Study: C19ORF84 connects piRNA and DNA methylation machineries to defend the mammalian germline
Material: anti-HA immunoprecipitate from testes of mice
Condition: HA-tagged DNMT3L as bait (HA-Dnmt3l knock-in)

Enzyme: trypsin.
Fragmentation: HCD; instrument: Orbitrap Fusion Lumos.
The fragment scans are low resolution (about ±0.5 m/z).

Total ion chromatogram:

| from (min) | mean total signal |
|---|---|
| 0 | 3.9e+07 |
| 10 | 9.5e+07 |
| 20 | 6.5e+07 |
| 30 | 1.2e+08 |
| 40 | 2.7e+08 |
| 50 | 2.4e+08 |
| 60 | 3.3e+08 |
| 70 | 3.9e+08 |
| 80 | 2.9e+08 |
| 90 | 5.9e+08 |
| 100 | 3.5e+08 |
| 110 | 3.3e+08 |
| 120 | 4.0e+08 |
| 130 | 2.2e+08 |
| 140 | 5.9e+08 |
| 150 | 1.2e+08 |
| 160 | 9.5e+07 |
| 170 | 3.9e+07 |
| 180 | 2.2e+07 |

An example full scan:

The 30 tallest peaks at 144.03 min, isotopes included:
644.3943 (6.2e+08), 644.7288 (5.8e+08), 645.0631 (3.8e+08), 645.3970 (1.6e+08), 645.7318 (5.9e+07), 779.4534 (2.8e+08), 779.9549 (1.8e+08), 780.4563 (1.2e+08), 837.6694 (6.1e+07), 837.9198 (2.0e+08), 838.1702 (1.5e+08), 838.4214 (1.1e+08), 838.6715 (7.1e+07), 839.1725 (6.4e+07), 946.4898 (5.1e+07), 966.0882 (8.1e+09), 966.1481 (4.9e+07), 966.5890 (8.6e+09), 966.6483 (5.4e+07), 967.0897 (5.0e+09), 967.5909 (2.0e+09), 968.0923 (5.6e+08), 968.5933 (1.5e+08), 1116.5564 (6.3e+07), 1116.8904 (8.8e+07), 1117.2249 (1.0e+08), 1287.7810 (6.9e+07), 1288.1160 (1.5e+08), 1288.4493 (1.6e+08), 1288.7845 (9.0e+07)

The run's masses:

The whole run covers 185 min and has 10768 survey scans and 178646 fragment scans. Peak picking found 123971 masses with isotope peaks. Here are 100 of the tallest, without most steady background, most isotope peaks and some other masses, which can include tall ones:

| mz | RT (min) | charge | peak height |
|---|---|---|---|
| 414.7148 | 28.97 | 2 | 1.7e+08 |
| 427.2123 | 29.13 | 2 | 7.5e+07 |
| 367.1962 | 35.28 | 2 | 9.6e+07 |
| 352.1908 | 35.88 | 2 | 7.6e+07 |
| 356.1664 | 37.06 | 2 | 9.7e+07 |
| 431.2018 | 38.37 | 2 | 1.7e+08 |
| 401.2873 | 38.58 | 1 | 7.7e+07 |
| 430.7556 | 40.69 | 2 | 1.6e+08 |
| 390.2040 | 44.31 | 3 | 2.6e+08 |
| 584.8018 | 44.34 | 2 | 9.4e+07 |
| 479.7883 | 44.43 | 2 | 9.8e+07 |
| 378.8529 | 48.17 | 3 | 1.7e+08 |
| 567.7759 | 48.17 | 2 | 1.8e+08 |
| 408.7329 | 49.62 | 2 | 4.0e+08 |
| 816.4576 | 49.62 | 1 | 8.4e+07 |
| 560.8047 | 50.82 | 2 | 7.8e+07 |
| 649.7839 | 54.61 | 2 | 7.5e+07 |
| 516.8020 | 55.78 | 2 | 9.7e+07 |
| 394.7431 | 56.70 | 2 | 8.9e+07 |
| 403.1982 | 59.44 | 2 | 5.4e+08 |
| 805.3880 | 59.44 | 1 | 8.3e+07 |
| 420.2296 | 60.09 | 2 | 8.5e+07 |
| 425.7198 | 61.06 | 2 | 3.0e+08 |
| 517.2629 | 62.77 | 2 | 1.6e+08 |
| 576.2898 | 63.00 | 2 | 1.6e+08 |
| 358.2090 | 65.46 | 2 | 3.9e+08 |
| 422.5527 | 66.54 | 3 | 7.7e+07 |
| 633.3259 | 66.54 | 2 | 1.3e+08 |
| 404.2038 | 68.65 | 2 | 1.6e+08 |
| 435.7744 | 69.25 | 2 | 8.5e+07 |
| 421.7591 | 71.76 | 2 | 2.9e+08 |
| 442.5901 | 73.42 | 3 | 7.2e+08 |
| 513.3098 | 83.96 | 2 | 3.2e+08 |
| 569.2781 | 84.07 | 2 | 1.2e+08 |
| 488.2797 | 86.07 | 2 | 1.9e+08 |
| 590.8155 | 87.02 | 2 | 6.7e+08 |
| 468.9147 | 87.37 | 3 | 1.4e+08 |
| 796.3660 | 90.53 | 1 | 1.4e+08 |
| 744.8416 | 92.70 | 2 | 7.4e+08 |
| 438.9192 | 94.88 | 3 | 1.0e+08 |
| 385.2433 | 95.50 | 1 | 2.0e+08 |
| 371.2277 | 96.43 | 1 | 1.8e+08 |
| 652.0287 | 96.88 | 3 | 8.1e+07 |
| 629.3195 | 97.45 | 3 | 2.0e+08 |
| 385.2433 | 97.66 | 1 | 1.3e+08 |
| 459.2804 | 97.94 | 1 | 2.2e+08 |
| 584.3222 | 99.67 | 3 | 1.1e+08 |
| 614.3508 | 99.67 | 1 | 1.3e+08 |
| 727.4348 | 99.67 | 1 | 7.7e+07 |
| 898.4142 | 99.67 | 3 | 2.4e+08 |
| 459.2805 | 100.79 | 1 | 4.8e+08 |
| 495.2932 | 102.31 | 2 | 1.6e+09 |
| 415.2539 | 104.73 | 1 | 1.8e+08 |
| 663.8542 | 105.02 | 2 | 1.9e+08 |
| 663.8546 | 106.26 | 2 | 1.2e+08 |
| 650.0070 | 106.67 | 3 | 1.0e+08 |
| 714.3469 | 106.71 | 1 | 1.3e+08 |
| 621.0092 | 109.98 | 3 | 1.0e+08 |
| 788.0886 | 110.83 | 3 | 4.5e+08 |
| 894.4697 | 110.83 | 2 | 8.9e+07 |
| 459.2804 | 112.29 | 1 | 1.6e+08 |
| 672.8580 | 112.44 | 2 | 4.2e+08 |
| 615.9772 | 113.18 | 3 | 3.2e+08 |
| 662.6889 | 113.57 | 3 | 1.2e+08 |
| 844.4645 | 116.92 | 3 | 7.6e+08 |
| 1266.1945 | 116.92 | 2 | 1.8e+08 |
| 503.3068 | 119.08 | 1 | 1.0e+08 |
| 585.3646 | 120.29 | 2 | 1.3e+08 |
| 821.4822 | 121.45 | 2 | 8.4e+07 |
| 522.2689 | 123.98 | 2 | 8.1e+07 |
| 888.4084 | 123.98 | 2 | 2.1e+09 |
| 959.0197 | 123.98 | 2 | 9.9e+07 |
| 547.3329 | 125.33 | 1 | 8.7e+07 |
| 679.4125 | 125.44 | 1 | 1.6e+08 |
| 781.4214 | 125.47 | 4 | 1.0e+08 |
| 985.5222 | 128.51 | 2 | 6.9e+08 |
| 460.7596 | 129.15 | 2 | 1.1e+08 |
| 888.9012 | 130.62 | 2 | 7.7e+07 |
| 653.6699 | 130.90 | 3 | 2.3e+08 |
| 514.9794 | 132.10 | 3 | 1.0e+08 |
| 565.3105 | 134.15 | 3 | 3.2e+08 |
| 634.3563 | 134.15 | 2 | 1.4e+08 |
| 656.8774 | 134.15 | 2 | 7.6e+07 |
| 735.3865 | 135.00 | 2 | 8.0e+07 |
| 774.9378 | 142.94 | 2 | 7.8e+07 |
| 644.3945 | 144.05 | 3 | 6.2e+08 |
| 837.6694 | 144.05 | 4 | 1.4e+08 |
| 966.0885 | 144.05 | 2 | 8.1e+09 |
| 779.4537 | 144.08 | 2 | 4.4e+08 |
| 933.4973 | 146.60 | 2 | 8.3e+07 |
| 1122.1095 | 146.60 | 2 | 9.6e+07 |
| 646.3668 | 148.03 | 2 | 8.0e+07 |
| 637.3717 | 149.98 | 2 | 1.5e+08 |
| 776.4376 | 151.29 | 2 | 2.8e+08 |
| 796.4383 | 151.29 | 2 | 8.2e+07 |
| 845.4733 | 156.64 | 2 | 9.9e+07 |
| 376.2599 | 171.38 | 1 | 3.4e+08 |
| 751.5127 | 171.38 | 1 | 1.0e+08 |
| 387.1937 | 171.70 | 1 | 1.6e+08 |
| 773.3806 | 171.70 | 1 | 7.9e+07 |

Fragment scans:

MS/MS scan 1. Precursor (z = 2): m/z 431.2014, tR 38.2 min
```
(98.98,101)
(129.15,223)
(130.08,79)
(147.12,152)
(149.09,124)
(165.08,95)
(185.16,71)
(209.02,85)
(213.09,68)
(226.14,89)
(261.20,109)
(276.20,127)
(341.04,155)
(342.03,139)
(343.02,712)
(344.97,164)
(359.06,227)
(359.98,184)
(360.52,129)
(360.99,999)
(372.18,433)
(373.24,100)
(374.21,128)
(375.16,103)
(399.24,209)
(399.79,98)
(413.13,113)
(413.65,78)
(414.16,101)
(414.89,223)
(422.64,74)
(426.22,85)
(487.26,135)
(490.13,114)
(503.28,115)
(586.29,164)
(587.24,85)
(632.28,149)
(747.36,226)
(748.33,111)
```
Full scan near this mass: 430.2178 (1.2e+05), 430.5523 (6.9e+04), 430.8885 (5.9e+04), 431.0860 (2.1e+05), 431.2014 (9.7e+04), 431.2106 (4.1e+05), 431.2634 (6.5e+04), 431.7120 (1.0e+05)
Rank 1: NDEELNK
Est. probability: 0.99
From: Histone H2AX (H2ax, P27661) (or a close relative)
Labelled peaks:
```
(98.98,101) = unknown
(129.15,223) = y1-H2O
(130.08,79) = unknown
(147.12,152) = y1
(149.09,124) = unknown
(165.08,95) = unknown
(185.16,71) = unknown
(209.02,85) = unknown
(213.09,68) = b2-NH3
(226.14,89) = unknown
(261.20,109) = y2
(276.20,127) = unknown
(341.04,155) = b3-H2O
(342.03,139) = unknown
(343.02,712) = unknown
(344.97,164) = unknown
(359.06,227) = b3
(359.98,184) = unknown
(360.52,129) = unknown
(360.99,999) = unknown
(372.18,433) = unknown
(373.24,100) = unknown
(374.21,128) = y3
(375.16,103) = unknown
(399.24,209) = unknown
(399.79,98) = unknown
(413.13,113) = unknown
(413.65,78) = unknown
(414.16,101) = unknown
(414.89,223) = unknown
(422.64,74) = unknown
(426.22,85) = unknown
(487.26,135) = unknown
(490.13,114) = unknown
(503.28,115) = y4
(586.29,164) = unknown
(587.24,85) = unknown
(632.28,149) = y5
(747.36,226) = y6
(748.33,111) = y6 13C
```

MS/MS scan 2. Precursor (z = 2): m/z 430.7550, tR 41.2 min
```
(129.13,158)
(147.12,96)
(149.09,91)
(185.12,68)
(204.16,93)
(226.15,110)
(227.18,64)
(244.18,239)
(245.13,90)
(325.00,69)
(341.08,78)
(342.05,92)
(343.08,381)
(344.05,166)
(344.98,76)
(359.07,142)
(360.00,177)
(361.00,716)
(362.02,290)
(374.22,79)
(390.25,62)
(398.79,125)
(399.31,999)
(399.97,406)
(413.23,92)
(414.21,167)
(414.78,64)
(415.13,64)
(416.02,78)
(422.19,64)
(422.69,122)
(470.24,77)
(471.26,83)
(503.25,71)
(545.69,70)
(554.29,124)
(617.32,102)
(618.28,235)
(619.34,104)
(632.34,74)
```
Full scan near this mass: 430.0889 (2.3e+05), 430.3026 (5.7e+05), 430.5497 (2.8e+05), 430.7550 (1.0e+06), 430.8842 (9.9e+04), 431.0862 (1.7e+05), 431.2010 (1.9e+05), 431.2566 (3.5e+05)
Rank 1: KTKC(cam)VPK
Est. probability: 0.75
Close rivals: RVTIM(ox)PK [0.10]
Another sequence also explains some of the peaks.
From: Phosphatidylinositol 3-kinase C2 domain-containing subunit gamma (Pik3c2g, O70167), if the peptide is right
Labelled peaks for the first candidate:
```
(129.13,158) = y1-H2O
(147.12,96) = y1
(149.09,91) = unknown
(185.12,68) = unknown
(204.16,93) = unknown
(226.15,110) = y2-H2O
(227.18,64) = unknown
(244.18,239) = y2
(245.13,90) = unknown
(325.00,69) = unknown
(341.08,78) = b3-NH3
(342.05,92) = unknown
(343.08,381) = y3
(344.05,166) = unknown
(344.98,76) = unknown
(359.07,142) = unknown
(360.00,177) = unknown
(361.00,716) = unknown
(362.02,290) = unknown
(374.22,79) = unknown
(390.25,62) = unknown
(398.79,125) = unknown
(399.31,999) = unknown
(399.97,406) = unknown
(413.23,92) = unknown
(414.21,167) = unknown
(414.78,64) = unknown
(415.13,64) = unknown
(416.02,78) = unknown
(422.19,64) = unknown
(422.69,122) = unknown
(470.24,77) = unknown
(471.26,83) = unknown
(503.25,71) = y4
(545.69,70) = unknown
(554.29,124) = unknown
(617.32,102) = b5
(618.28,235) = unknown
(619.34,104) = unknown
(632.34,74) = unknown
```

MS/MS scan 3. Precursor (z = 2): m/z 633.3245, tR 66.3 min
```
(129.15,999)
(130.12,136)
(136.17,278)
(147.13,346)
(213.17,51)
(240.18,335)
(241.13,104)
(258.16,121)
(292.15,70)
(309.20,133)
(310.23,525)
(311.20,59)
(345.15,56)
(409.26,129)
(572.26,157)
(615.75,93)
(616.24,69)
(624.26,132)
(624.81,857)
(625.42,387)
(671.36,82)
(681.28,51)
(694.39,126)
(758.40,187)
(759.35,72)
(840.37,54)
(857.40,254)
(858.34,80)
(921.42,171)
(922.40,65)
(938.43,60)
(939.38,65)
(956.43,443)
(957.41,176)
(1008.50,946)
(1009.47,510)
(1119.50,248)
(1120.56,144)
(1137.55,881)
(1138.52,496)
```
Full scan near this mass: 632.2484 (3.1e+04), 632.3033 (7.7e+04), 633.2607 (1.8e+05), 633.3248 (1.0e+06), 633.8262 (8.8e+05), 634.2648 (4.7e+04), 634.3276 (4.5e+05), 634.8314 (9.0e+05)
Rank 1: KESYSVYVYK
Est. probability: 0.99
From: Histone H2B type 1-F/J/L (H2bc7, P10853) (or a close relative)
Labelled peaks:
```
(129.15,999) = y1-H2O
(130.12,136) = unknown
(136.17,278) = immonium Y
(147.13,346) = y1
(213.17,51) = unknown
(240.18,335) = b2-H2O
(241.13,104) = unknown
(258.16,121) = b2
(292.15,70) = y2-H2O
(309.20,133) = unknown
(310.23,525) = y2
(311.20,59) = unknown
(345.15,56) = b3
(409.26,129) = y3
(572.26,157) = y4
(615.75,93) = unknown
(616.24,69) = unknown
(624.26,132) = precursor-H2O++
(624.81,857) = unknown
(625.42,387) = unknown
(671.36,82) = y5
(681.28,51) = unknown
(694.39,126) = b6
(758.40,187) = y6
(759.35,72) = y6 13C
(840.37,54) = b7-NH3
(857.40,254) = b7
(858.34,80) = b7 13C
(921.42,171) = y7
(922.40,65) = y7 13C
(938.43,60) = b8-H2O
(939.38,65) = b8-NH3
(956.43,443) = b8
(957.41,176) = b8 13C
(1008.50,946) = y8
(1009.47,510) = y8 13C
(1119.50,248) = b9
(1120.56,144) = unknown
(1137.55,881) = y9
(1138.52,496) = y9 13C
```

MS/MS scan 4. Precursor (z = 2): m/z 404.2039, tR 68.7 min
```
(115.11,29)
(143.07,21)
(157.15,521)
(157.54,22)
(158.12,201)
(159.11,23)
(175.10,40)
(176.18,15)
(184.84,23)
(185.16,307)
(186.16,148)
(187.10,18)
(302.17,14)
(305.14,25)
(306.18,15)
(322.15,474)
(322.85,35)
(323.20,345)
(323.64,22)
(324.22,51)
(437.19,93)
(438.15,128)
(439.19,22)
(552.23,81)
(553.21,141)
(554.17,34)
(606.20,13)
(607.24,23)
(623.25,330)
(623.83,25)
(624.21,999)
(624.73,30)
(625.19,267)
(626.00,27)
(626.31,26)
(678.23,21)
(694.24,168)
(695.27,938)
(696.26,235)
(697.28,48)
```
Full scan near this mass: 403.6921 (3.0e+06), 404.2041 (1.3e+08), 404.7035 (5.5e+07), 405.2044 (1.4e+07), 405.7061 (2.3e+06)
Rank 1: LAADDFR
Est. probability: 0.99
From: Keratin, type I cytoskeletal 10 (KRT10, P13645, Homo sapiens) (or a close relative), a common contaminant
Labelled peaks:
```
(115.11,29) = unknown
(143.07,21) = unknown
(157.15,521) = a2
(157.54,22) = unknown
(158.12,201) = unknown
(159.11,23) = unknown
(175.10,40) = y1
(176.18,15) = unknown
(184.84,23) = unknown
(185.16,307) = b2
(186.16,148) = unknown
(187.10,18) = unknown
(302.17,14) = unknown
(305.14,25) = y2-NH3
(306.18,15) = unknown
(322.15,474) = y2
(322.85,35) = unknown
(323.20,345) = unknown
(323.64,22) = unknown
(324.22,51) = unknown
(437.19,93) = y3
(438.15,128) = unknown
(439.19,22) = unknown
(552.23,81) = y4
(553.21,141) = unknown
(554.17,34) = unknown
(606.20,13) = y5-NH3
(607.24,23) = unknown
(623.25,330) = y5
(623.83,25) = unknown
(624.21,999) = unknown
(624.73,30) = unknown
(625.19,267) = unknown
(626.00,27) = unknown
(626.31,26) = unknown
(678.23,21) = unknown
(694.24,168) = y6
(695.27,938) = unknown
(696.26,235) = unknown
(697.28,48) = unknown
```

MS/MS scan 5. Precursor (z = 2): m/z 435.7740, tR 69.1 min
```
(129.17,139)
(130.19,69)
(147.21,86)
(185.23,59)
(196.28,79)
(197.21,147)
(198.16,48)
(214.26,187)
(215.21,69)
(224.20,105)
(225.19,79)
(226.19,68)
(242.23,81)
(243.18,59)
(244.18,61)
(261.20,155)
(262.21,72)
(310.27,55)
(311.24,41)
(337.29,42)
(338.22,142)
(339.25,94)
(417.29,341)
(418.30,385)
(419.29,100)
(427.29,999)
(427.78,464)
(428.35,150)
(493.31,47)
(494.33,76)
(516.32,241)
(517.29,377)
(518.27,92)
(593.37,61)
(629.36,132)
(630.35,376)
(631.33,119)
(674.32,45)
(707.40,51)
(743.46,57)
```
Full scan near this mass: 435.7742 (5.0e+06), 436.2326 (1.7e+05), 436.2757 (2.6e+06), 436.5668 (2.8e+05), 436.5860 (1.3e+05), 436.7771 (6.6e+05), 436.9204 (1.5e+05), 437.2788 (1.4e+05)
Rank 1: QLIVGVNK
Est. probability: 0.98
From: Elongation factor 1-alpha 1 (Eef1a1, P10126) (or a close relative)
Labelled peaks:
```
(129.17,139) = y1-H2O
(130.19,69) = unknown
(147.21,86) = y1
(185.23,59) = unknown
(196.28,79) = unknown
(197.21,147) = unknown
(198.16,48) = unknown
(214.26,187) = a2
(215.21,69) = unknown
(224.20,105) = b2-H2O
(225.19,79) = unknown
(226.19,68) = unknown
(242.23,81) = b2
(243.18,59) = unknown
(244.18,61) = y2-NH3
(261.20,155) = y2
(262.21,72) = unknown
(310.27,55) = unknown
(311.24,41) = unknown
(337.29,42) = b3-H2O
(338.22,142) = b3-NH3
(339.25,94) = unknown
(417.29,341) = y4
(418.30,385) = unknown
(419.29,100) = unknown
(427.29,999) = unknown
(427.78,464) = unknown
(428.35,150) = unknown
(493.31,47) = b5-H2O
(494.33,76) = b5-NH3
(516.32,241) = y5
(517.29,377) = unknown
(518.27,92) = unknown
(593.37,61) = b6-NH3
(629.36,132) = y6
(630.35,376) = unknown
(631.33,119) = unknown
(674.32,45) = unknown
(707.40,51) = b7-NH3
(743.46,57) = unknown
```

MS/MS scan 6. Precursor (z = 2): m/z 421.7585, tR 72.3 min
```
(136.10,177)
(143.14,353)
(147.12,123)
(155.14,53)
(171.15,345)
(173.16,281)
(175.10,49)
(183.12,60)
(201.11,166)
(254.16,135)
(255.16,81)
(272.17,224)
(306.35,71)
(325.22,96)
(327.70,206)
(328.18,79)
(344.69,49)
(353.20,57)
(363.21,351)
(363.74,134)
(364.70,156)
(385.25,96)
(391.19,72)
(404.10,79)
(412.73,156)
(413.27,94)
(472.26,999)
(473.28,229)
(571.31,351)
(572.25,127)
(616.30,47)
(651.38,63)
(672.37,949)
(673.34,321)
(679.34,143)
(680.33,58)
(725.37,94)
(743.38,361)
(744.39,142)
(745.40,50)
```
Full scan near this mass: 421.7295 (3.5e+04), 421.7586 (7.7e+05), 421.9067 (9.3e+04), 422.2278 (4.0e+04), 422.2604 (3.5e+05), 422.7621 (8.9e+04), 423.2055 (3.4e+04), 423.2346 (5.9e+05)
Rank 1: VATVSLPR
Est. probability: 0.99
From: Trypsin (P00761, Sus scrofa), a common contaminant
Labelled peaks:
```
(136.10,177) = unknown
(143.14,353) = a2
(147.12,123) = unknown
(155.14,53) = unknown
(171.15,345) = b2
(173.16,281) = unknown
(175.10,49) = y1
(183.12,60) = unknown
(201.11,166) = unknown
(254.16,135) = b3-H2O or y2-H2O
(255.16,81) = unknown
(272.17,224) = y2 or b3
(306.35,71) = unknown
(325.22,96) = unknown
(327.70,206) = y6-H2O++
(328.18,79) = unknown
(344.69,49) = unknown
(353.20,57) = b4-H2O
(363.21,351) = unknown
(363.74,134) = unknown
(364.70,156) = unknown
(385.25,96) = y3
(391.19,72) = unknown
(404.10,79) = unknown
(412.73,156) = precursor-H2O++
(413.27,94) = unknown
(472.26,999) = y4
(473.28,229) = y4 13C
(571.31,351) = y5
(572.25,127) = y5 13C
(616.30,47) = unknown
(651.38,63) = b7-NH3
(672.37,949) = y6
(673.34,321) = y6 13C
(679.34,143) = unknown
(680.33,58) = unknown
(725.37,94) = y7-H2O
(743.38,361) = y7
(744.39,142) = y7 13C
(745.40,50) = unknown
```

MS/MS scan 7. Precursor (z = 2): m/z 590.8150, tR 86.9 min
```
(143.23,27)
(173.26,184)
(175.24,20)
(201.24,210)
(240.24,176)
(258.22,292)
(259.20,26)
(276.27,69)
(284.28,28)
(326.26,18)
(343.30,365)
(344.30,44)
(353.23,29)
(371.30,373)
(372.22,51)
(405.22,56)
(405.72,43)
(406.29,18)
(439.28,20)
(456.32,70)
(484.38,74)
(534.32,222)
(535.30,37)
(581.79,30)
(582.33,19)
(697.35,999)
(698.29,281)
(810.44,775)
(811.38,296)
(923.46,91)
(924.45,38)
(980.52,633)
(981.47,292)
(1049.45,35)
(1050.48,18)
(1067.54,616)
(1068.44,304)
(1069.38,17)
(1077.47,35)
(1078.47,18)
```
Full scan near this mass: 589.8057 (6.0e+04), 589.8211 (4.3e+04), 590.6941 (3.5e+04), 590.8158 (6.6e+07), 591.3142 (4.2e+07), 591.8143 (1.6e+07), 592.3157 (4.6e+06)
Rank 1: ISGLIYEETR
Est. probability: 0.99
From: Histone H4 (H4c1, P62806)
Labelled peaks:
```
(143.23,27) = unknown
(173.26,184) = a2
(175.24,20) = y1
(201.24,210) = b2
(240.24,176) = b3-H2O
(258.22,292) = b3
(259.20,26) = unknown
(276.27,69) = y2
(284.28,28) = unknown
(326.26,18) = unknown
(343.30,365) = a4
(344.30,44) = unknown
(353.23,29) = b4-H2O
(371.30,373) = b4
(372.22,51) = b4 13C
(405.22,56) = y3
(405.72,43) = y6++
(406.29,18) = unknown
(439.28,20) = unknown
(456.32,70) = a5
(484.38,74) = b5
(534.32,222) = y4
(535.30,37) = y4 13C
(581.79,30) = precursor-H2O++
(582.33,19) = unknown
(697.35,999) = y5
(698.29,281) = y5 13C
(810.44,775) = y6
(811.38,296) = y6 13C
(923.46,91) = y7
(924.45,38) = y7 13C
(980.52,633) = y8
(981.47,292) = y8 13C
(1049.45,35) = y9-H2O
(1050.48,18) = unknown
(1067.54,616) = y9
(1068.44,304) = y9 13C
(1069.38,17) = unknown
(1077.47,35) = unknown
(1078.47,18) = unknown
```

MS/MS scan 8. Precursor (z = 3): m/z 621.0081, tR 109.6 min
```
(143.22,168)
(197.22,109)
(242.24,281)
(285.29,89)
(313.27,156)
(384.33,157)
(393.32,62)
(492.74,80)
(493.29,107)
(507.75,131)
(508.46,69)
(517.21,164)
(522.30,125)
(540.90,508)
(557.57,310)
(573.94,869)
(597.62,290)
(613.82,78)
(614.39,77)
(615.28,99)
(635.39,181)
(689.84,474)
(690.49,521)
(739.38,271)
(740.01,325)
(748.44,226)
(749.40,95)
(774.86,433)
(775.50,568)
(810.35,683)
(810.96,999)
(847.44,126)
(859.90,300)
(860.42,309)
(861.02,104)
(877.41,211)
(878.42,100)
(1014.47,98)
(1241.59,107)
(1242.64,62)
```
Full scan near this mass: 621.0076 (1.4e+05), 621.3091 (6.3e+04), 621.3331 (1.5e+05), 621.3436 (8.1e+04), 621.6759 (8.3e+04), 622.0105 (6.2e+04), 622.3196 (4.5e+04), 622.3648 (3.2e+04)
Rank 1: AAVAAVHGAVHELLEFAR
Est. probability: 0.99
From: Breast cancer anti-estrogen resistance protein 1 (Bcar1, Q61140)
Labelled peaks:
```
(143.22,168) = b2
(197.22,109) = y3++
(242.24,281) = b3
(285.29,89) = a4
(313.27,156) = b4
(384.33,157) = b5
(393.32,62) = y3
(492.74,80) = b11++
(493.29,107) = unknown
(507.75,131) = y8++
(508.46,69) = unknown
(517.21,164) = y14+++
(522.30,125) = y4
(540.90,508) = y15+++
(557.57,310) = y9++ or b12++
(573.94,869) = y16+++
(597.62,290) = y17+++
(613.82,78) = b13++
(614.39,77) = unknown
(615.28,99) = precursor-H2O+++
(635.39,181) = y5
(689.84,474) = y12++
(690.49,521) = unknown
(739.38,271) = y13++
(740.01,325) = unknown
(748.44,226) = y6 or b9
(749.40,95) = unknown
(774.86,433) = y14++
(775.50,568) = unknown
(810.35,683) = y15++
(810.96,999) = unknown
(847.44,126) = b10
(859.90,300) = unknown
(860.42,309) = y16++
(861.02,104) = unknown
(877.41,211) = y7
(878.42,100) = y7 13C
(1014.47,98) = y8
(1241.59,107) = y11
(1242.64,62) = y11 13C
```

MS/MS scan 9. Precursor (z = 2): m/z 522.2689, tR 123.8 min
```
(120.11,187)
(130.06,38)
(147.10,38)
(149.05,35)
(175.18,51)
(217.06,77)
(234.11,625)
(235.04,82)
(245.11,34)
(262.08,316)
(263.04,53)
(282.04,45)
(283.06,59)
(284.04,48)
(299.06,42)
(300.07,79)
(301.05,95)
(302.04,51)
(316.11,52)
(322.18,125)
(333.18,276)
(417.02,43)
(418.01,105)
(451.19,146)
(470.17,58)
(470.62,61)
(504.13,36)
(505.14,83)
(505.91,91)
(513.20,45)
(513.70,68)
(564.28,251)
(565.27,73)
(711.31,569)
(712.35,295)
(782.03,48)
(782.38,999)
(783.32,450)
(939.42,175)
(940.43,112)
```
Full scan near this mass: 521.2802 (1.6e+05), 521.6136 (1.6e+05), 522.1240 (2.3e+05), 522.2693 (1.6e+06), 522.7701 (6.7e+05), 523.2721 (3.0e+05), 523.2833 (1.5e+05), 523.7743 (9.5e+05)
Rank 1: NFAFLEFR
Est. probability: 0.99
From: Splicing factor U2AF 65 kDa subunit (U2af2, P26369)
Labelled peaks:
```
(120.11,187) = immonium F
(130.06,38) = unknown
(147.10,38) = unknown
(149.05,35) = unknown
(175.18,51) = y1
(217.06,77) = unknown
(234.11,625) = a2
(235.04,82) = unknown
(245.11,34) = b2-NH3
(262.08,316) = b2
(263.04,53) = unknown
(282.04,45) = unknown
(283.06,59) = unknown
(284.04,48) = unknown
(299.06,42) = unknown
(300.07,79) = unknown
(301.05,95) = unknown
(302.04,51) = unknown
(316.11,52) = b3-NH3
(322.18,125) = y2
(333.18,276) = b3
(417.02,43) = unknown
(418.01,105) = unknown
(451.19,146) = y3
(470.17,58) = unknown
(470.62,61) = unknown
(504.13,36) = unknown
(505.14,83) = unknown
(505.91,91) = unknown
(513.20,45) = precursor-H2O++
(513.70,68) = unknown
(564.28,251) = y4
(565.27,73) = unknown
(711.31,569) = y5
(712.35,295) = y5 13C
(782.03,48) = unknown
(782.38,999) = y6
(783.32,450) = y6 13C
(939.42,175) = unknown
(940.43,112) = unknown
```

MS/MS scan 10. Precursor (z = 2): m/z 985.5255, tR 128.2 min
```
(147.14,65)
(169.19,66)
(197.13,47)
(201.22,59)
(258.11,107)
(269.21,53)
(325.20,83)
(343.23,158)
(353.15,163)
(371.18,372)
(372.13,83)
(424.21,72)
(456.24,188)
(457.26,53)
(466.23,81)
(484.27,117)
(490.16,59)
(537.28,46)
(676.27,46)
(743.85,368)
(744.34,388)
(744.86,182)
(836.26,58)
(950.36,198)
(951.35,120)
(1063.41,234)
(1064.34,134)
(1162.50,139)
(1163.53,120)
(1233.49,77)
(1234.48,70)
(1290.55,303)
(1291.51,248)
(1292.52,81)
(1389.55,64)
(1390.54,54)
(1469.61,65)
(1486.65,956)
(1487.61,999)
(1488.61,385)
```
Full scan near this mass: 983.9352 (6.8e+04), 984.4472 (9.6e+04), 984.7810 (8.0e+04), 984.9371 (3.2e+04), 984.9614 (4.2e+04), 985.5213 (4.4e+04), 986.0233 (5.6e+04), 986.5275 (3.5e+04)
Rank 1: ISLGLPVGAVINC(cam)ADNTGAK
Est. probability: 0.99
From: Large ribosomal subunit protein uL14 (Rpl23, P62830)
Labelled peaks:
```
(147.14,65) = y1
(169.19,66) = unknown
(197.13,47) = unknown
(201.22,59) = unknown
(258.11,107) = y3-NH3
(269.21,53) = unknown
(325.20,83) = unknown
(343.23,158) = a4
(353.15,163) = b4-H2O
(371.18,372) = b4
(372.13,83) = b4 13C
(424.21,72) = unknown
(456.24,188) = a5
(457.26,53) = unknown
(466.23,81) = b5-H2O
(484.27,117) = b5
(490.16,59) = y5
(537.28,46) = unknown
(676.27,46) = y7
(743.85,368) = unknown
(744.34,388) = y15++
(744.86,182) = unknown
(836.26,58) = y8
(950.36,198) = y9
(951.35,120) = y9 13C
(1063.41,234) = y10
(1064.34,134) = y10 13C
(1162.50,139) = y11
(1163.53,120) = y11 13C
(1233.49,77) = y12
(1234.48,70) = y12 13C
(1290.55,303) = y13
(1291.51,248) = y13 13C
(1292.52,81) = unknown
(1389.55,64) = y14
(1390.54,54) = y14 13C
(1469.61,65) = y15-NH3
(1486.65,956) = y15
(1487.61,999) = y15 13C
(1488.61,385) = unknown
```

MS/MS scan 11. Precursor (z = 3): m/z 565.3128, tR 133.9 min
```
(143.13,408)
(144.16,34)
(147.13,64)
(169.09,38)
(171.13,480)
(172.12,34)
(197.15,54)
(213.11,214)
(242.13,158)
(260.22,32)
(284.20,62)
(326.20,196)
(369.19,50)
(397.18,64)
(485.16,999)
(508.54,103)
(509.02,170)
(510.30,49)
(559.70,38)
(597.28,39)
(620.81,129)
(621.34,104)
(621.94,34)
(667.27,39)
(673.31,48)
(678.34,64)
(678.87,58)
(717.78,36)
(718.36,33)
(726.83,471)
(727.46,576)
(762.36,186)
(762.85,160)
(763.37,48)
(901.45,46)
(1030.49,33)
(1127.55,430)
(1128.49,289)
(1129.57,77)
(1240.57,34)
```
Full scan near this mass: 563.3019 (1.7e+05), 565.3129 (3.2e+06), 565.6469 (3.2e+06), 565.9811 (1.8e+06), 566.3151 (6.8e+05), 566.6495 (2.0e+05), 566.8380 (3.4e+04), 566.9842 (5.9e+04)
Rank 1: GLAPDLPEDLYHLIK
Est. probability: 0.99
From: Small ribosomal subunit protein uS15 (Rps13, P62301)
Labelled peaks:
```
(143.13,408) = a2
(144.16,34) = unknown
(147.13,64) = y1
(169.09,38) = unknown
(171.13,480) = b2
(172.12,34) = unknown
(197.15,54) = unknown
(213.11,214) = unknown
(242.13,158) = b3
(260.22,32) = y2
(284.20,62) = unknown
(326.20,196) = unknown
(369.19,50) = unknown
(397.18,64) = b8++
(485.16,999) = y12+++
(508.54,103) = unknown
(509.02,170) = y13+++
(510.30,49) = y4
(559.70,38) = unknown
(597.28,39) = unknown
(620.81,129) = y10++
(621.34,104) = unknown
(621.94,34) = unknown
(667.27,39) = unknown
(673.31,48) = y5
(678.34,64) = y11++
(678.87,58) = unknown
(717.78,36) = unknown
(718.36,33) = unknown
(726.83,471) = y12++
(727.46,576) = unknown
(762.36,186) = y13++
(762.85,160) = unknown
(763.37,48) = unknown
(901.45,46) = y7
(1030.49,33) = y8
(1127.55,430) = y9
(1128.49,289) = y9 13C
(1129.57,77) = unknown
(1240.57,34) = y10
```

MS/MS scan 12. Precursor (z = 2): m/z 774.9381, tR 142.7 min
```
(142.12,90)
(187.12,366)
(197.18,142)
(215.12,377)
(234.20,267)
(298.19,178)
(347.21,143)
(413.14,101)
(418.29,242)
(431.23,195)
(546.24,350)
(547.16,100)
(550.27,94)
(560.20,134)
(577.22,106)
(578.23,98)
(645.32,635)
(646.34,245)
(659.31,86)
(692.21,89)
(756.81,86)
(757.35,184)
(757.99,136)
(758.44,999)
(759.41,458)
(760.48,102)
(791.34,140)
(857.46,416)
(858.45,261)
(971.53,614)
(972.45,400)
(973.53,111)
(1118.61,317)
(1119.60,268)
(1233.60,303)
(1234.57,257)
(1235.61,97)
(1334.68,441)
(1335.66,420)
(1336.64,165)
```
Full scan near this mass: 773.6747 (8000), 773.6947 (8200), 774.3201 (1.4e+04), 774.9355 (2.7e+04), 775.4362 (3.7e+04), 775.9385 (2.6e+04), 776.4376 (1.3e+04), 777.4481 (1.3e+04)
Rank 1: LTTDFNVIVQALSK
Est. probability: 0.99
From: Lupus La protein homolog (Ssb, P32067)
Labelled peaks:
```
(142.12,90) = unknown
(187.12,366) = a2
(197.18,142) = b2-H2O
(215.12,377) = b2
(234.20,267) = y2
(298.19,178) = b3-H2O
(347.21,143) = y3
(413.14,101) = b4-H2O
(418.29,242) = y4
(431.23,195) = b4
(546.24,350) = y5
(547.16,100) = y5 13C
(550.27,94) = a5
(560.20,134) = b5-H2O
(577.22,106) = unknown
(578.23,98) = b5
(645.32,635) = y6
(646.34,245) = y6 13C
(659.31,86) = unknown
(692.21,89) = b6
(756.81,86) = unknown
(757.35,184) = unknown
(757.99,136) = unknown
(758.44,999) = y7
(759.41,458) = y7 13C
(760.48,102) = unknown
(791.34,140) = b7
(857.46,416) = y8
(858.45,261) = y8 13C
(971.53,614) = y9
(972.45,400) = y9 13C
(973.53,111) = unknown
(1118.61,317) = y10
(1119.60,268) = y10 13C
(1233.60,303) = y11
(1234.57,257) = y11 13C
(1235.61,97) = unknown
(1334.68,441) = y12
(1335.66,420) = y12 13C
(1336.64,165) = unknown
```

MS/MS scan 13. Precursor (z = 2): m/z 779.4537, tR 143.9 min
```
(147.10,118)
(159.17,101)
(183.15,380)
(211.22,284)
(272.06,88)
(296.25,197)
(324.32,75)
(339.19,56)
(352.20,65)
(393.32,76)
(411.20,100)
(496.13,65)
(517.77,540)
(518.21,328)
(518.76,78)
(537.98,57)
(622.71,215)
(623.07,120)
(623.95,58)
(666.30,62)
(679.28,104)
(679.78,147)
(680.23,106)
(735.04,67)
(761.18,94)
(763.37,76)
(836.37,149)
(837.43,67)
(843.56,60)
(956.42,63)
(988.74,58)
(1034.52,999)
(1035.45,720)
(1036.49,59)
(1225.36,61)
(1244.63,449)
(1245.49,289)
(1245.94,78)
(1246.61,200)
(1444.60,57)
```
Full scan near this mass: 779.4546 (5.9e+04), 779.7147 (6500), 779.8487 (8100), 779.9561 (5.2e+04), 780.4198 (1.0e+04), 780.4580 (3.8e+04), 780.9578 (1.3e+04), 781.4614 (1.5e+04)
Rank 1: ISLPLPTFSSLNLR
Est. probability: 0.99
From: Vimentin (Vim, P20152)
Labelled peaks:
```
(147.10,118) = unknown
(159.17,101) = unknown
(183.15,380) = b2-H2O
(211.22,284) = unknown
(272.06,88) = unknown
(296.25,197) = b3-H2O
(324.32,75) = unknown
(339.19,56) = unknown
(352.20,65) = unknown
(393.32,76) = b4-H2O
(411.20,100) = b4
(496.13,65) = a5
(517.77,540) = y9++
(518.21,328) = unknown
(518.76,78) = unknown
(537.98,57) = unknown
(622.71,215) = y11++
(623.07,120) = unknown
(623.95,58) = unknown
(666.30,62) = unknown
(679.28,104) = unknown
(679.78,147) = y12++
(680.23,106) = unknown
(735.04,67) = unknown
(761.18,94) = unknown
(763.37,76) = unknown
(836.37,149) = y7
(837.43,67) = y7 13C
(843.56,60) = unknown
(956.42,63) = b9
(988.74,58) = unknown
(1034.52,999) = y9
(1035.45,720) = y9 13C
(1036.49,59) = unknown
(1225.36,61) = unknown
(1244.63,449) = y11
(1245.49,289) = y11 13C
(1245.94,78) = unknown
(1246.61,200) = unknown
(1444.60,57) = y13
```

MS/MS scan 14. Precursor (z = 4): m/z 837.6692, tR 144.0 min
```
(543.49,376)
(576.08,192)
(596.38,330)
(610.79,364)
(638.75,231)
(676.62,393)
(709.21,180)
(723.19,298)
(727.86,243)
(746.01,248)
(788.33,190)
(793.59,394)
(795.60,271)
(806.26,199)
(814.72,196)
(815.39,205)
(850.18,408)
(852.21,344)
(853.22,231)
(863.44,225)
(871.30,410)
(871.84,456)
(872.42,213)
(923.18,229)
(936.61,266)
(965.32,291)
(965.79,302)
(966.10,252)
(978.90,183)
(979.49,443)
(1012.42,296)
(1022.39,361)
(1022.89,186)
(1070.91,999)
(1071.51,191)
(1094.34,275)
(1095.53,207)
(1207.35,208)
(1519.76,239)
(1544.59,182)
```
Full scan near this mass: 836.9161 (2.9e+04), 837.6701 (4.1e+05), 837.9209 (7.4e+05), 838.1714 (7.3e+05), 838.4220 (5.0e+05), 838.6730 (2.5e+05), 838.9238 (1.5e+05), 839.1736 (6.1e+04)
Rank 1: IVKPN(deam)GEKPDEFESGISQALLELEM(ox)NSDLK
Est. probability: 0.65
From: Small ribosomal subunit protein eS7 (Rps7, P62082), if the peptide is right
Labelled peaks:
```
(543.49,376) = b15+++
(576.08,192) = y5
(596.38,330) = unknown
(610.79,364) = unknown
(638.75,231) = unknown
(676.62,393) = b19+++
(709.21,180) = unknown
(723.19,298) = y6
(727.86,243) = unknown
(746.01,248) = unknown
(788.33,190) = unknown
(793.59,394) = unknown
(795.60,271) = unknown
(806.26,199) = b15-NH3++ or b15-H2O++
(814.72,196) = unknown
(815.39,205) = b15++
(850.18,408) = unknown
(852.21,344) = y7
(853.22,231) = y7 13C
(863.44,225) = unknown
(871.30,410) = unknown
(871.84,456) = b16++
(872.42,213) = unknown
(923.18,229) = unknown
(936.61,266) = unknown
(965.32,291) = y8
(965.79,302) = unknown
(966.10,252) = unknown
(978.90,183) = b18++
(979.49,443) = unknown
(1012.42,296) = unknown
(1022.39,361) = unknown
(1022.89,186) = unknown
(1070.91,999) = unknown
(1071.51,191) = b20++
(1094.34,275) = y9
(1095.53,207) = y9 13C
(1207.35,208) = y10
(1519.76,239) = y13
(1544.59,182) = b28++
```

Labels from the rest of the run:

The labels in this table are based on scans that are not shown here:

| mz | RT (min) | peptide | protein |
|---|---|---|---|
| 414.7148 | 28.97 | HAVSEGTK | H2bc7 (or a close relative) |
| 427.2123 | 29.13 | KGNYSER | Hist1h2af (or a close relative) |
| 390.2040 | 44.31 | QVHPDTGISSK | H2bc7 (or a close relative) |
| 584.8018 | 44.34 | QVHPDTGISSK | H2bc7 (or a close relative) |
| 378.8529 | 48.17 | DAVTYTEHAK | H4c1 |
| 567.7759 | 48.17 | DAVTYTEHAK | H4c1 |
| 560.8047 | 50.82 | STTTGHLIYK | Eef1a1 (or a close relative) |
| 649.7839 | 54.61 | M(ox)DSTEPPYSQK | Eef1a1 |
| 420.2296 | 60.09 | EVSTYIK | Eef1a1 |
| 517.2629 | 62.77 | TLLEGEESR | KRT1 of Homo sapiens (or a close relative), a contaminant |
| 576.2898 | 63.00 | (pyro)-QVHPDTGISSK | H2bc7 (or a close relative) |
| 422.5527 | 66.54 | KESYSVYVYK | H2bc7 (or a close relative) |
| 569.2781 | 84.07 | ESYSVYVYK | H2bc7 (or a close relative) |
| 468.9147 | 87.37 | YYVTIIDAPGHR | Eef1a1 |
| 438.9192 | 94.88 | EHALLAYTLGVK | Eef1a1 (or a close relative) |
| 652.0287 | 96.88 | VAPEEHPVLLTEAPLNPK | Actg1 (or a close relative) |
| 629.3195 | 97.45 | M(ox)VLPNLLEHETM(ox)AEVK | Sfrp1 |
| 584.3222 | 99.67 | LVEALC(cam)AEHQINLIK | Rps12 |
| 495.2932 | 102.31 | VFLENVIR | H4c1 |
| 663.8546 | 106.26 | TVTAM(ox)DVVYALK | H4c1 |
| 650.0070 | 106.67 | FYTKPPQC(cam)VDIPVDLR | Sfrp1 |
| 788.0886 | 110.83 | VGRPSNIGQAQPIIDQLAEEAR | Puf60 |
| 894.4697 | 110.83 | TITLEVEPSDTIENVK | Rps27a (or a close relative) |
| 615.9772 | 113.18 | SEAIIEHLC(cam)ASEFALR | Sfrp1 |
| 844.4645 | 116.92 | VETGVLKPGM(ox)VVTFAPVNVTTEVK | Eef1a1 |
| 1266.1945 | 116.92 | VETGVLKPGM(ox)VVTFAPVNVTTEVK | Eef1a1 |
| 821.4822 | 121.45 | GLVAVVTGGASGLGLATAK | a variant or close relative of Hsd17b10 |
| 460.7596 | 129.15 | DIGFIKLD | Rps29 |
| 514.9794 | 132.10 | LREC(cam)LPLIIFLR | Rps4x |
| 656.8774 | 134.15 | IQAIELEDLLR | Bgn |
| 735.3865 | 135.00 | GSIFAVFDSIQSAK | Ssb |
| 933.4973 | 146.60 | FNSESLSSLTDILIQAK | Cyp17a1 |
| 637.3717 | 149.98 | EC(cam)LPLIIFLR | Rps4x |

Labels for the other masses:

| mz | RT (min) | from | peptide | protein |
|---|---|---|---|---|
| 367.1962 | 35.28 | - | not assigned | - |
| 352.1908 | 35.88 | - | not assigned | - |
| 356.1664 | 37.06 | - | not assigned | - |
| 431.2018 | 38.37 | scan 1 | NDEELNK | H2ax (or a close relative) |
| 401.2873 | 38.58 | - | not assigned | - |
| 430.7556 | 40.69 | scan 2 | KTKC(cam)VPK (uncertain) | Pik3c2g, if the peptide is right |
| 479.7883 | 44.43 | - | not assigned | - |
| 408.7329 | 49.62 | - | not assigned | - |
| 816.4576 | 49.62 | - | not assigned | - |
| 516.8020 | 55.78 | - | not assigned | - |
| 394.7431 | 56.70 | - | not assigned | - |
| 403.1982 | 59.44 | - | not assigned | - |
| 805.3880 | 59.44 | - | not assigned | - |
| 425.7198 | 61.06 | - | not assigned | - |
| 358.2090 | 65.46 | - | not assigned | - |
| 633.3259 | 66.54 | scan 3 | KESYSVYVYK | H2bc7 (or a close relative) |
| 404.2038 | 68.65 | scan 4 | LAADDFR | KRT10 of Homo sapiens (or a close relative), a contaminant |
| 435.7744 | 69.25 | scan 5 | QLIVGVNK | Eef1a1 (or a close relative) |
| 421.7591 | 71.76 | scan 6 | VATVSLPR | Trypsin (P00761) of Sus scrofa, a contaminant |
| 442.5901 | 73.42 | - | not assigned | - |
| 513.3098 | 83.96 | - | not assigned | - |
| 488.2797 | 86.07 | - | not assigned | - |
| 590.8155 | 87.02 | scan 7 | ISGLIYEETR | H4c1 |
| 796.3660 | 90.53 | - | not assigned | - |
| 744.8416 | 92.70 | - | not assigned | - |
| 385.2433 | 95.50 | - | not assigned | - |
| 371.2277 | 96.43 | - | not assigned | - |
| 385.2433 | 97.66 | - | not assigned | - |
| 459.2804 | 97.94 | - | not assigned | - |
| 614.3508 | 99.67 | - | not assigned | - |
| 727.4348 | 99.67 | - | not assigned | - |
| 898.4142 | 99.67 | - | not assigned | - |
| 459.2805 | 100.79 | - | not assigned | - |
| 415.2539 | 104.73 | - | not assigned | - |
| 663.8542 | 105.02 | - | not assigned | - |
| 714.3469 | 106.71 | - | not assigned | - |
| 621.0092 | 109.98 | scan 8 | AAVAAVHGAVHELLEFAR | Bcar1 |
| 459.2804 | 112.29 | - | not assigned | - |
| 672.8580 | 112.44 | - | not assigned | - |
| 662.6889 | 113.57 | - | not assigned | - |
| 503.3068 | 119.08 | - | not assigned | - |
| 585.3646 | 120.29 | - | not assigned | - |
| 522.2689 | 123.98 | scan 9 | NFAFLEFR | U2af2 |
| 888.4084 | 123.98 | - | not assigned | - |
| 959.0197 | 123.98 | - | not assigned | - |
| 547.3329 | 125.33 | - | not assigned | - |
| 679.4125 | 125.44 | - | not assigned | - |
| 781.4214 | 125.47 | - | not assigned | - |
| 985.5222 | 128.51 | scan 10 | ISLGLPVGAVINC(cam)ADNTGAK | Rpl23 |
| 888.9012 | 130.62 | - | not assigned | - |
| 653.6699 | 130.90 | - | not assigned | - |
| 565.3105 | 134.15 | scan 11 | GLAPDLPEDLYHLIK | Rps13 |
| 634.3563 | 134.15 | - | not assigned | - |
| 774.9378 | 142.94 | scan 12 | LTTDFNVIVQALSK | Ssb |
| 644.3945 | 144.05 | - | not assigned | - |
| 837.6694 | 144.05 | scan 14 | IVKPN(deam)GEKPDEFESGISQALLELEM(ox)NSDLK (uncertain) | Rps7, if the peptide is right |
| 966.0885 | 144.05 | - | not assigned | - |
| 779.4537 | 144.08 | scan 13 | ISLPLPTFSSLNLR | Vim |
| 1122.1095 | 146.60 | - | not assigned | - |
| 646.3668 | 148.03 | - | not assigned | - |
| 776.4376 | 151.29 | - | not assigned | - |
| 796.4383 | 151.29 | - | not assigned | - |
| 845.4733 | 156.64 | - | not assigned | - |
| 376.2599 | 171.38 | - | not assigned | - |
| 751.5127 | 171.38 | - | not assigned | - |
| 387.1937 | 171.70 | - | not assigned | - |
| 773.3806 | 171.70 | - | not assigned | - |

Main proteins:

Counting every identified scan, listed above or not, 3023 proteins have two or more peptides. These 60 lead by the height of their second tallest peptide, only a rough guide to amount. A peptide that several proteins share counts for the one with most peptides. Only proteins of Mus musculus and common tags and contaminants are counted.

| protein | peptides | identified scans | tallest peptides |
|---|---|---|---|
| Histone H4 (H4c1, P62806) | 16 | 102 | 1.6e+09 6.7e+08 1.8e+08 |
| Histone H2AX (H2ax, P27661) | 19 | 98 | 1.0e+09 5.8e+08 1.9e+08 |
| Histone H2B type 1-F/J/L (H2bc7, P10853) (or a close relative) | 14 | 90 | 3.7e+09 2.6e+08 1.7e+08 |
| Secreted frizzled-related protein 1 (Sfrp1, Q8C4U3) | 23 | 65 | 3.2e+08 2.0e+08 1.0e+08 |
| Elongation factor 1-alpha 1 (Eef1a1, P10126) | 55 | 314 | 3.1e+08 1.4e+08 1.0e+08 |
| Small ribosomal subunit protein eS7 (Rps7, P62082) | 18 | 81 | 1.2e+09 1.4e+08 6.7e+07 |
| Poly(U)-binding-splicing factor PUF60 (Puf60, Q3UEB3) | 47 | 139 | 4.5e+08 1.0e+08 6.6e+07 |
| Small ribosomal subunit protein eS4 (Rps4x, P62702) | 19 | 46 | 1.5e+08 1.0e+08 2.1e+07 |
| Actin, cytoplasmic 2 (Actg1, P63260) | 37 | 156 | 3.6e+08 8.1e+07 7.5e+07 |
| Lupus La protein homolog (Ssb, P32067) | 34 | 67 | 8.0e+07 7.8e+07 2.6e+07 |
| Keratin, type I cytoskeletal 10 (KRT10, P13645, Homo sapiens), a common contaminant | 53 | 131 | 1.6e+08 6.4e+07 5.0e+07 |
| Vimentin (Vim, P20152) | 52 | 160 | 4.4e+08 6.1e+07 4.3e+07 |
| Small ribosomal subunit protein eS17 (Rps17, P63276) | 15 | 41 | 7.4e+07 6.1e+07 1.6e+07 |
| TP53-binding protein 1 (Tp53bp1, P70399) | 168 | 578 | 6.0e+07 5.5e+07 4.9e+07 |
| Splicing factor U2AF 65 kDa subunit (U2af2, P26369) | 27 | 81 | 8.1e+07 4.3e+07 2.8e+07 |
| Splicing factor U2AF 35 kDa subunit (U2af1, Q9D883) | 13 | 57 | 7.4e+07 4.3e+07 3.4e+07 |
| Breast cancer anti-estrogen resistance protein 1 (Bcar1, Q61140) | 47 | 135 | 1.0e+08 3.7e+07 3.4e+07 |
| Large ribosomal subunit protein uL14 (Rpl23, P62830) | 9 | 35 | 6.9e+08 3.6e+07 3.0e+07 |
| DNA replication licensing factor MCM5 (Mcm5, P49718) | 35 | 56 | 4.5e+07 3.5e+07 6.3e+06 |
| Keratin, type I cytoskeletal 9 (KRT9, P35527, Homo sapiens), a common contaminant | 33 | 65 | 3.5e+07 3.2e+07 3.0e+07 |
| ADP/ATP translocase 1 (Slc25a4, P48962) | 24 | 48 | 3.7e+07 3.0e+07 2.8e+07 |
| Tubulin beta-5 chain (Tubb5, P99024) | 41 | 93 | 3.1e+07 2.9e+07 1.3e+07 |
| Small ribosomal subunit protein eS19 (Rps19, Q9CZX8) | 14 | 32 | 3.9e+07 2.9e+07 2.9e+07 |
| Keratin, type II cytoskeletal 1 (KRT1, P04264, Homo sapiens), a common contaminant | 54 | 141 | 1.6e+08 2.8e+07 2.6e+07 |
| Heterogeneous nuclear ribonucleoproteins C1/C2 (Hnrnpc, Q9Z204) | 18 | 36 | 3.9e+07 2.8e+07 6.4e+06 |
| Large ribosomal subunit protein eL30 (Rpl30, P62889) | 8 | 30 | 7.4e+07 2.8e+07 1.4e+07 |
| ATP synthase peripheral stalk subunit OSCP, mitochondrial (Atp5po, Q9DB20) | 11 | 22 | 5.6e+07 2.8e+07 4.6e+06 |
| Cholesterol side-chain cleavage enzyme, mitochondrial (Cyp11a1, Q9QZ82) | 33 | 100 | 5.6e+07 2.6e+07 2.0e+07 |
| Myosin-10 (Myh10, Q61879) | 106 | 172 | 3.2e+07 2.5e+07 2.1e+07 |
| Steroid 17-alpha-hydroxylase/17,20 lyase (Cyp17a1, P27786) | 28 | 49 | 8.3e+07 2.5e+07 1.1e+07 |
| Histone H2A type 1-F (Hist1h2af, Q8CGP5) | 4 | 14 | 7.5e+07 2.5e+07 1.4e+07 |
| Small ribosomal subunit protein eS1 (Rps3a, P97351) | 23 | 62 | 3.3e+07 2.4e+07 2.0e+07 |
| Small ribosomal subunit protein uS15 (Rps13, P62301) | 13 | 22 | 3.2e+08 2.4e+07 1.5e+07 |
| Small ribosomal subunit protein eS25 (Rps25, P62852) | 8 | 13 | 5.0e+07 2.4e+07 1.8e+07 |
| Lamin-B1 (Lmnb1, P14733) | 43 | 86 | 2.8e+07 2.2e+07 2.0e+07 |
| Alpha-actinin-4 (Actn4, P57780) | 41 | 52 | 2.2e+07 2.2e+07 8.9e+06 |
| Pre-mRNA-processing-splicing factor 8 (Prpf8, Q99PV0) | 78 | 102 | 2.3e+07 2.1e+07 4.1e+06 |
| Pre-mRNA 3'-end-processing factor FIP1 (Fip1l1, Q9D824) | 27 | 65 | 2.3e+07 2.1e+07 6.8e+06 |
| Histone H3.2 (H3c2, P84228) | 13 | 30 | 4.5e+08 2.0e+07 1.5e+07 |
| Probable ATP-dependent RNA helicase DDX5 (Ddx5, Q61656) | 36 | 64 | 6.3e+07 1.9e+07 1.2e+07 |
| 3-hydroxyacyl-CoA dehydrogenase type-2 (Hsd17b10, O08756) | 18 | 40 | 8.4e+07 1.9e+07 5.3e+06 |
| Ubiquitin-ribosomal protein eS31 fusion protein (Rps27a, P62983) | 10 | 34 | 8.9e+07 1.9e+07 1.7e+07 |
| Large ribosomal subunit protein uL11 (Rpl12, P35979) | 7 | 24 | 2.0e+07 1.9e+07 1.3e+07 |
| T-complex protein 1 subunit theta (Cct8, P42932) | 33 | 59 | 2.1e+07 1.8e+07 1.3e+07 |
| T-complex protein 1 subunit gamma (Cct3, P80318) | 33 | 56 | 3.5e+07 1.8e+07 1.4e+07 |
| Small ribosomal subunit protein uS13 (Rps18, P62270) | 14 | 23 | 3.2e+07 1.8e+07 1.2e+07 |
| Heterogeneous nuclear ribonucleoprotein K (Hnrnpk, P61979) | 29 | 77 | 3.8e+07 1.7e+07 8.7e+06 |
| Keratin, type II cytoskeletal 2 epidermal (KRT2, P35908, Homo sapiens), a common contaminant | 48 | 74 | 1.8e+07 1.7e+07 1.5e+07 |
| Large ribosomal subunit protein eL22 (Rpl22, P67984) | 6 | 19 | 3.2e+07 1.7e+07 1.1e+07 |
| Small ribosomal subunit protein eS26 (Rps26, P62855) | 5 | 12 | 6.1e+07 1.7e+07 9.5e+06 |
| Y-box-binding protein 1 (Ybx1, P62960) | 27 | 95 | 2.6e+07 1.6e+07 1.6e+07 |
| Tubulin alpha-1A chain (Tuba1a, P68369) (or a close relative) | 31 | 72 | 1.8e+07 1.6e+07 1.5e+07 |
| Small ribosomal subunit protein uS2 (Rpsa, P14206) | 17 | 41 | 3.1e+07 1.6e+07 1.3e+07 |
| Large ribosomal subunit protein uL10 (Rplp0, P14869) | 21 | 37 | 2.3e+07 1.6e+07 5.7e+06 |
| Dynein light chain 1, cytoplasmic (Dynll1, P63168) | 11 | 31 | 5.4e+07 1.6e+07 1.3e+07 |
| T-complex protein 1 subunit epsilon (Cct5, P80316) | 27 | 43 | 1.7e+07 1.5e+07 3.8e+06 |
| Mesoderm-specific transcript protein (Mest, Q07646) | 20 | 38 | 7.8e+07 1.5e+07 1.0e+07 |
| Small ribosomal subunit protein uS8 (Rps15a, P62245) | 11 | 31 | 1.6e+07 1.5e+07 1.3e+07 |
| Non-selective voltage-gated ion channel VDAC3 (Vdac3, Q60931) | 14 | 20 | 1.8e+07 1.5e+07 2.3e+06 |
| Small ribosomal subunit protein eS10 (Rps10, P63325) | 10 | 20 | 1.6e+07 1.5e+07 7.2e+06 |